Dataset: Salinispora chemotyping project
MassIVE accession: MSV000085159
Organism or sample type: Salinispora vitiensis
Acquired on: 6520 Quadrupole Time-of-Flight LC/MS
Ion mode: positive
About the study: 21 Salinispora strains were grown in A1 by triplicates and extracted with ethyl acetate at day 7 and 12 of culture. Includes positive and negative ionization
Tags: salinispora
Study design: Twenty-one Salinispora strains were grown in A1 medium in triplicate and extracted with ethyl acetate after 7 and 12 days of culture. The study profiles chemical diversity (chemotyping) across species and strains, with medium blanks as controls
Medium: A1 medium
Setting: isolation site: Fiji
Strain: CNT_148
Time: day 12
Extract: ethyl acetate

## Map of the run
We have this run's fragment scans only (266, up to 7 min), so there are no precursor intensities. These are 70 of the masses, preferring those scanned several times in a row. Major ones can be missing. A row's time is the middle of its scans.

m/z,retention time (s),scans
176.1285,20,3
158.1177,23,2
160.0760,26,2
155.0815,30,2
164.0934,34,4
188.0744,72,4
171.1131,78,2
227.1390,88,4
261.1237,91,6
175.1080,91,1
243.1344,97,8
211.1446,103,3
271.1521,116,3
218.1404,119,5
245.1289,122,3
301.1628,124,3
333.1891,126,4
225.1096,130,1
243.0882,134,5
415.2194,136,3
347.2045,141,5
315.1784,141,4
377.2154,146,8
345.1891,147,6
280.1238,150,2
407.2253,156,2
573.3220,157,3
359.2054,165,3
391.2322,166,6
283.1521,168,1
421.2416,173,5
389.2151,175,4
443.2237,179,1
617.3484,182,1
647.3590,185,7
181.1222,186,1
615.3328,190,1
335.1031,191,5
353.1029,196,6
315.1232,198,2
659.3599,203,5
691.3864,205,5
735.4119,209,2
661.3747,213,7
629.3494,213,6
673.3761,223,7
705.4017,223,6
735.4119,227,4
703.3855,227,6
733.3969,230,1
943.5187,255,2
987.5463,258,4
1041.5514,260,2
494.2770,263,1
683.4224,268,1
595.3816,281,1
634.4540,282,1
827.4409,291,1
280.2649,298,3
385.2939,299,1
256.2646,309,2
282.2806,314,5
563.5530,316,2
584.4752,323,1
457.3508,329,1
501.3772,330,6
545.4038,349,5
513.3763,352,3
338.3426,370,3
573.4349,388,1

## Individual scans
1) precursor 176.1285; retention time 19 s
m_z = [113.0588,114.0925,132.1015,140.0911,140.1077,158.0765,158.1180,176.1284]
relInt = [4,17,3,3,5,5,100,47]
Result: C8H18NO3+; most likely C8H17NO3 as [M+H]+. No structure assigned.
Annotated peaks: m/z 176.1284 C8H18NO3+ (precursor); m/z 158.1180 C8H16NO2+ loss of H2O; m/z 140.1077 C8H14NO+ loss of 2 H2O; m/z 113.0588 C6H9O2+

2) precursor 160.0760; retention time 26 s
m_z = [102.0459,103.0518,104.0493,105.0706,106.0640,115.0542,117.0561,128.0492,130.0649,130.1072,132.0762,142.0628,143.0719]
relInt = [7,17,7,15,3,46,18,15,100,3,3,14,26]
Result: C10H10NO+; most likely C10H9NO as [M+H]+. No structure assigned.
Annotated peaks: m/z 143.0719 C10H9N+•; m/z 130.0649 C9H8N+ loss of CH2O; m/z 128.0492 C9H6N+ loss of CH4O; m/z 117.0561 C8H7N+•; m/z 115.0542 C9H7+ loss of CH3NO; m/z 105.0706 C8H9+ loss of C2HNO; m/z 104.0493 C7H6N+ loss of C3H4O

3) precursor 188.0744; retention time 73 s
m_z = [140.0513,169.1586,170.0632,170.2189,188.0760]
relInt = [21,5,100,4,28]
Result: C8H14NO2S+; most likely C8H13NO2S as [M+H]+. No structure assigned.
Annotated peaks: m/z 170.0632 C8H12NOS+ loss of H2O
Possible structures for C8H13NO2S [M+H]+ (probability): 1-[5-(2-hydroxyethyl)-4-methyl-1,3-thiazol-2-yl]ethanol, Cc1nc(C(C)O)sc1CCO 0.10; not listed 0.90

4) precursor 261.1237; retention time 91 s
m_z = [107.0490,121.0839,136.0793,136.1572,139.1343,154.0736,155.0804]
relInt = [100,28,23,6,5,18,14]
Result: cyclo(tyrosyl-prolyl), O=C1NC(Cc2ccc(O)cc2)C(=O)N2CCCC12 or a close isomer (C14H16N2O3, [M+H]+). Likely class: Carboxylic acids and derivatives.
Annotated peaks: m/z 155.0804 C7H11N2O2+; m/z 154.0736 C7H10N2O2+•; m/z 107.0490 C7H7O+

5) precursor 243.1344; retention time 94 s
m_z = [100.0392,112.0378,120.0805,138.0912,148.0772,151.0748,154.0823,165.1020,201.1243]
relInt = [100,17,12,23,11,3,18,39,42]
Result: C11H18N2O4, [M+H]+: UNII-73HDP58ZFK or an isomer (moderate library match). CC(=O)N(O)CCCCCN1C(=O)CCC1=O Alternative with the same formula: CC(=O)N(O)CCCCCn1c(O)ccc1O. Belongs to Carboxylic acids and derivatives.
Annotated peaks: m/z 201.1243 C9H17N2O3+ loss of C2H2O; m/z 165.1020 C9H13N2O+ loss of C2H6O3; m/z 138.0912 C8H12NO+; m/z 120.0805 C8H10N+; m/z 100.0392 C4H6NO2+

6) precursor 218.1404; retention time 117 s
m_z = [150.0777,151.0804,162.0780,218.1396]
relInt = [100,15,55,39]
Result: C11H16N5+; most likely C11H15N5 as [M+H]+. No structure assigned.
Annotated peaks: m/z 218.1396 C11H16N5+ (precursor); m/z 162.0780 C7H8N5+ loss of C4H8; m/z 150.0777 C6H8N5+ loss of C5H8
Possible structures for C11H15N5 [M+H]+ (probability): 9-methyl-N-(3-methylbut-2-enyl)purin-6-amine, CC(C)=CCNc1ncnc2c1ncn2C 0.38; CC(C)=CCNc1ncnc2c1cnn2C 0.17; N-methyl-N-(3-methylbut-2-enyl)-7H-purin-6-amine, CC(C)=CCN(C)c1ncnc2nc[nH]c12 0.04; 7-methyl-N-(3-methylbut-2-enyl)purin-6-amine, CC(C)=CCNc1ncnc2ncn(C)c12 0.03; not listed 0.38

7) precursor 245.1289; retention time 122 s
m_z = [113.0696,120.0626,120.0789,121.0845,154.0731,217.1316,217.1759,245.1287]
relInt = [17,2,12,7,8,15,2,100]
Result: C14H17N2O2+; most likely C14H16N2O2 as [M+H]+. No structure assigned. Likely class: Carboxylic acids and derivatives.
Annotated peaks: m/z 245.1287 C14H17N2O2+ (precursor); m/z 217.1316 C13H17N2O+ loss of CO; m/z 154.0731 C7H10N2O2+•; m/z 113.0696 C5H9N2O+
Possible structures for C14H16N2O2 [M+H]+ (probability): cyclo(L-Phe-D-Pro), O=C1NC(Cc2ccccc2)C(=O)N2CCCC12 0.38; not listed 0.62

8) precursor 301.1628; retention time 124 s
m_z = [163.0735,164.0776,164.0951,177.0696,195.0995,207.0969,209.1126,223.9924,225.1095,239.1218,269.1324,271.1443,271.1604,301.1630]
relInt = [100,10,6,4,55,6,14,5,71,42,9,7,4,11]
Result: C11H21N6O4+; most likely C11H20N6O4 as [M+H]+. No structure assigned.
Annotated peaks: m/z 301.1630 C11H21N6O4+ (precursor); m/z 225.1095 C8H13N6O2+ loss of C3H8O2; m/z 209.1126 C8H13N6O+ loss of C3H8O3; m/z 207.0969 C8H11N6O+; m/z 195.0995 C7H11N6O+
Possible structures (probability): COCNc1nc(N(CO)COC)nc(N(CO)COC)n1 as [M+H-H2O]+ 0.18; COCNc1nc(NC(C)=O)nc(N(COC)COC)n1 as [M+H]+ 0.07; COCN(CO)c1nc(NCO)nc(N(COC)COC)n1 as [M+H-H2O]+ 0.06; COCNc1nc(N(C)COC)nc(N(C=O)COC)n1 as [M+H]+ 0.04; not listed 0.65

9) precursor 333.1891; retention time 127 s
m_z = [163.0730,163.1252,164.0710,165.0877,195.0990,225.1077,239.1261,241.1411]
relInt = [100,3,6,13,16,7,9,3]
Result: C12H25N6O5+; most likely C12H24N6O5 as [M+H]+. No structure assigned.
Annotated peaks: m/z 195.0990 C9H13N3O2+•; m/z 164.0710 C9H10NO2+; m/z 163.0730 C6H7N6+
Possible structures for C12H24N6O5 [M+H]+ (probability): COCN(COC)c1nc(NCO)nc(N(COC)COC)n1 0.47; COCNc1nc(N(CO)COC)nc(N(COC)COC)n1 0.30; not listed 0.23

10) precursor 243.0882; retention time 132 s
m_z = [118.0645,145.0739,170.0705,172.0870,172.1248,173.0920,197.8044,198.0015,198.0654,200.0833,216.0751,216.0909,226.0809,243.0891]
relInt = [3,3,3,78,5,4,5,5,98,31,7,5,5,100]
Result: lumichrome, C12H10N4O2, [M+H]+, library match (level 2). SMILES Cc1cc2nc3[nH]c(=O)[nH]c(=O)c3nc2cc1C.
Annotated peaks: m/z 243.0891 C12H11N4O2+ (precursor); m/z 216.0751 C11H10N3O2+ loss of HCN; m/z 198.0654 C11H8N3O+ loss of CH3NO; m/z 172.0870 C10H10N3+ loss of C2HNO2; m/z 170.0705 C10H8N3+ loss of C2H3NO2; m/z 118.0645 C8H8N+

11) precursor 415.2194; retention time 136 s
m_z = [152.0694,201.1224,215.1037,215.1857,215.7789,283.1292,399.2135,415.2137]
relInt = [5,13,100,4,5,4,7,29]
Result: C18H31N4O7+; most likely C18H30N4O7 as [M+H]+. No structure assigned. Likely class: Macrolactams.
Annotated peaks: m/z 415.2137 C18H31N4O7+ (precursor); m/z 215.1857 C10H23N4O+; m/z 215.1037 C9H15N2O4+; m/z 201.1224 C9H17N2O3+; m/z 152.0694 C8H10NO2+

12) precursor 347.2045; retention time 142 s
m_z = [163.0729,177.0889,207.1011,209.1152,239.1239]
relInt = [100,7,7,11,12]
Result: Tentatively COCNc1nc(N(COC)COC)nc(N(COC)COC)n1 (C13H26N6O5, [M+H]+). Likely class: Triazines.
Annotated peaks: m/z 209.1152 C10H15N3O2+•; m/z 177.0889 C7H9N6+; m/z 163.0729 C6H7N6+
Possible structures for C13H26N6O5 [M+H]+ (probability): COCNc1nc(N(COC)COC)nc(N(COC)COC)n1 0.69; not listed 0.31

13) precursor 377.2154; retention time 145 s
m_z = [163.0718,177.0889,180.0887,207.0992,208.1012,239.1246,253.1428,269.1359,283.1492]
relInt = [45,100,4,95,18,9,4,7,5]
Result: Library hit: O(C)CN(COC)c1nc(N(CO)COC)nc(N(COC)COC)n1; C14H28N6O6; [M+H]+.
Annotated peaks: m/z 283.1492 C11H19N6O3+; m/z 239.1246 C8H19N2O6+; m/z 207.0992 C8H11N6O+; m/z 177.0889 C7H9N6+

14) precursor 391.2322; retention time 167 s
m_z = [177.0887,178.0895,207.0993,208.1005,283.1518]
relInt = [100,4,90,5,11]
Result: Neutral formula C15H30N6O6 ([M+H]+); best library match Hexa(methoxymethyl)melamine, SMILES COCN(COC)c1nc(N(COC)COC)nc(N(COC)COC)n1. Belongs to Organonitrogen compounds.
Annotated peaks: m/z 283.1518 C13H21N3O4+•; m/z 207.0993 C8H11N6O+; m/z 177.0887 C7H9N6+

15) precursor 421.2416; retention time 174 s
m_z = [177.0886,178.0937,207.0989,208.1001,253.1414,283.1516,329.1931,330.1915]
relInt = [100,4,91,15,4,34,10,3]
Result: Likely COCOCN(COC)c1nc(N(COC)COC)nc(N(COC)COC)n1 (C16H32N6O7, [M+H]+). Likely class: Organonitrogen compounds.
Annotated peaks: m/z 329.1931 C13H25N6O4+ loss of C3H8O3; m/z 207.0989 C8H11N6O+; m/z 177.0886 C7H9N6+
Possible structures for C16H32N6O7 [M+H]+ (probability): COCOCN(COC)c1nc(N(COC)COC)nc(N(COC)COC)n1 0.76; not listed 0.24

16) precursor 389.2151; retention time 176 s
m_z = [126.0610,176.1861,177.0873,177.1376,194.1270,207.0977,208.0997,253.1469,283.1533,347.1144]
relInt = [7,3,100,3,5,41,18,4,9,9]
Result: C15H29N6O6+; most likely C15H28N6O6 as [M+H]+. No structure assigned.
Possible structures for C15H28N6O6 [M+H]+ (probability): COCN(COC)c1nc(N(COC)COC)nc(N2COC(C)OC2)n1 0.10; COCN(COC)c1nc(N(COC)COC)nc(N(COC)C(C)=O)n1 (in silico) 0.03; not listed 0.87

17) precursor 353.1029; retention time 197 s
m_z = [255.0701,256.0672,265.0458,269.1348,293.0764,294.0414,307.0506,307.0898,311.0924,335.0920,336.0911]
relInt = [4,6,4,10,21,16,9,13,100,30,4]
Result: C20H17O6+; most likely C20H16O6 as [M+H]+. No structure assigned.
Annotated peaks: m/z 335.0920 C20H15O5+ loss of H2O; m/z 311.0924 C18H15O5+ loss of C2H2O
Possible structures for C20H16O6 [M+H]+ (probability): COc1cccc2c1C(=O)c1c(O)cc3c(c1C2=O)C(=O)CC(C)(O)C3 0.13; not listed 0.87

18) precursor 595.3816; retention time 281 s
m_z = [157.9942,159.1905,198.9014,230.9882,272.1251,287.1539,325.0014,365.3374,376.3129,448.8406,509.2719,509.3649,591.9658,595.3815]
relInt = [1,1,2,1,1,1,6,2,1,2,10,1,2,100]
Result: Tentatively CCCCCCCCCc1ccc(OCCOCCOCCOCCOCCOCCOCCOCCO)cc1 (C31H56O9, [M+Na]+). This ion alone may not settle the call.
Annotated peaks: m/z 595.3815 C31H56NaO9+ (precursor); m/z 509.3649 C26H53O9+ loss of C5H3Na; m/z 509.2719 C25H42NaO9+ loss of C6H14; m/z 376.3129 C28H40+•; m/z 365.3374 C22H46NaO2+

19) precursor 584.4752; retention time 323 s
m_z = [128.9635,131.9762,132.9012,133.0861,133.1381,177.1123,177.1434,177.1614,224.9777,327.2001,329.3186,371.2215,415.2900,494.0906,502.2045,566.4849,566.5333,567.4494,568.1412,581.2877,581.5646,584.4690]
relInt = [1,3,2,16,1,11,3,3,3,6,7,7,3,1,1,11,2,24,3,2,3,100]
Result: Tentatively CCCCCCCCCCCCCCOCCOCCOCCOCCOCCOCCOCCOCCO or a related isomer (C30H62O9, [M+NH4]+).
Annotated peaks: m/z 584.4690 C30H66NO9+ (precursor); m/z 567.4494 C30H63O9+ loss of NH3; m/z 327.2001 C14H31O8+; m/z 177.1123 C8H17O4+; m/z 133.0861 C6H13O3+

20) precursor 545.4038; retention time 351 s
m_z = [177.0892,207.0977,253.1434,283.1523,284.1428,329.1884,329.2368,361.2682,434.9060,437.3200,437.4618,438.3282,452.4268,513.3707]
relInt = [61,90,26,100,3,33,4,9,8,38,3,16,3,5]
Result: C26H53N6O6+; most likely C26H52N6O6 as [M+H]+. No structure assigned.
Annotated peaks: m/z 438.3282 C19H44N5O6+; m/z 361.2682 C18H37N2O5+
Possible structures for C26H52N6O6 [M+H]+ (probability): CCCCCCCCCCCCOCN(COC)c1nc(N(COC)COC)nc(N(COC)COC)n1 (in silico) 0.22; not listed 0.78

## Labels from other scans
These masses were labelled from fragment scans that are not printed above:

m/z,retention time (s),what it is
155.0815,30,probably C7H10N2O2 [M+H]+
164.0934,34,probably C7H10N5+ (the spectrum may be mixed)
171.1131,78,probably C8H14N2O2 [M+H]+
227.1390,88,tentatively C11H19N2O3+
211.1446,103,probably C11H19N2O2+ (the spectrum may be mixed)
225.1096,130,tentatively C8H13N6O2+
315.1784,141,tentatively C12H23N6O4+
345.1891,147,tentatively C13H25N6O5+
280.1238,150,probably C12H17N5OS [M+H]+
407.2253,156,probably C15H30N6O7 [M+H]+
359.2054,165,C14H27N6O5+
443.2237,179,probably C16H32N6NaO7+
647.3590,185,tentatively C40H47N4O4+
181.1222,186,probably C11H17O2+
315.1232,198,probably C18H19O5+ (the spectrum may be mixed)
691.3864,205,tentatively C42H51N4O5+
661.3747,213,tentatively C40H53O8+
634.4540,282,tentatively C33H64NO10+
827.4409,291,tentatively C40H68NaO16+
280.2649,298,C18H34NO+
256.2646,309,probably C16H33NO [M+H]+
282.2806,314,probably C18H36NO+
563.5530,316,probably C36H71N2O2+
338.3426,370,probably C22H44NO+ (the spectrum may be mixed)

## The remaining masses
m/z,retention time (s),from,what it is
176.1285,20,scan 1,probably C8H17NO3 [M+H]+
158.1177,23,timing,probably [M+H-H2O]+ of the molecule that gives 176.1285 (C8H17NO3)
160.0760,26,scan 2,probably C10H9NO [M+H]+
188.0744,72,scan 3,probably C8H13NO2S [M+H]+
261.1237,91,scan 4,"cyclo(tyrosyl-prolyl) or an isomer, C14H16N2O3 [M+H]+"
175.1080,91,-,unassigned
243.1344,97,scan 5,"tentatively UNII-73HDP58ZFK or an isomer, C11H18N2O4 [M+H]+"
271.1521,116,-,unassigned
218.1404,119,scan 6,probably C11H15N5 [M+H]+
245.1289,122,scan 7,probably C14H16N2O2 [M+H]+
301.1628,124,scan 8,probably C11H20N6O4 [M+H]+
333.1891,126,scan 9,probably C12H24N6O5 [M+H]+
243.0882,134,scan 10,"putatively lumichrome, C12H10N4O2 [M+H]+"
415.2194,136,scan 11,probably C18H30N4O7 [M+H]+
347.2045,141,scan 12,"tentatively COCNc1nc(N(COC)COC)nc(N(COC)COC)n1, C13H26N6O5 [M+H]+, usually a lab contaminant"
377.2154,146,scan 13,"putatively COCN(CO)c1nc(N(COC)COC)nc(N(COC)COC)n1, C14H28N6O6 [M+H]+, usually a lab contaminant"
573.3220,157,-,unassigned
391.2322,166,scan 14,"putatively Hexa(methoxymethyl)melamine, C15H30N6O6 [M+H]+, usually a lab contaminant"
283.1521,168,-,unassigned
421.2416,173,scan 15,"likely COCOCN(COC)c1nc(N(COC)COC)nc(N(COC)COC)n1, C16H32N6O7 [M+H]+, usually a lab contaminant"
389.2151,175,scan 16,probably C15H28N6O6 [M+H]+
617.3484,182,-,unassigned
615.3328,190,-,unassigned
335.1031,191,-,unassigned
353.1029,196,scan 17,probably C20H16O6 [M+H]+
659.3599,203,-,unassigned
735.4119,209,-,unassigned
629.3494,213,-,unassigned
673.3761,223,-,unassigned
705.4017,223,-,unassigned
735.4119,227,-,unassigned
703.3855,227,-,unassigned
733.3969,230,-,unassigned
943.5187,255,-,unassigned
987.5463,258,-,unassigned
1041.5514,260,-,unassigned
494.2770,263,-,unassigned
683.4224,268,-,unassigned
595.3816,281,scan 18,"tentatively CCCCCCCCCc1ccc(OCCOCCOCCOCCOCCOCCOCCOCCO)cc1, C31H56O9 [M+Na]+, usually a lab contaminant"
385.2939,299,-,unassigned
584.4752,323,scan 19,"tentatively CCCCCCCCCCCCCCOCCOCCOCCOCCOCCOCCOCCOCCO or an isomer, C30H62O9 [M+NH4]+, usually a lab contaminant"
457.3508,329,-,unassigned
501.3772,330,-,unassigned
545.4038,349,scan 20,probably C26H52N6O6 [M+H]+
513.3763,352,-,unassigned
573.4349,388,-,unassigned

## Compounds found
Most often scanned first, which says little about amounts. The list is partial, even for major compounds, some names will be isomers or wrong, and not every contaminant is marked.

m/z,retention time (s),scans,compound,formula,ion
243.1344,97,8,tentatively UNII-73HDP58ZFK or an isomer,C11H18N2O4,[M+H]+
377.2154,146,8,"putatively COCN(CO)c1nc(N(COC)COC)nc(N(COC)COC)n1, usually a lab contaminant",C14H28N6O6,[M+H]+
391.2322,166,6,"putatively Hexa(methoxymethyl)melamine, usually a lab contaminant",C15H30N6O6,[M+H]+
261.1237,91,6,cyclo(tyrosyl-prolyl) or an isomer,C14H16N2O3,[M+H]+
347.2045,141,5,"tentatively COCNc1nc(N(COC)COC)nc(N(COC)COC)n1, usually a lab contaminant",C13H26N6O5,[M+H]+
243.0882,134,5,putatively lumichrome,C12H10N4O2,[M+H]+
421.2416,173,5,"likely COCOCN(COC)c1nc(N(COC)COC)nc(N(COC)COC)n1, usually a lab contaminant",C16H32N6O7,[M+H]+
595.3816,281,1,"tentatively CCCCCCCCCc1ccc(OCCOCCOCCOCCOCCOCCOCCOCCO)cc1, usually a lab contaminant",C31H56O9,[M+Na]+
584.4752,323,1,"tentatively CCCCCCCCCCCCCCOCCOCCOCCOCCOCCOCCOCCOCCO or an isomer, usually a lab contaminant",C30H62O9,[M+NH4]+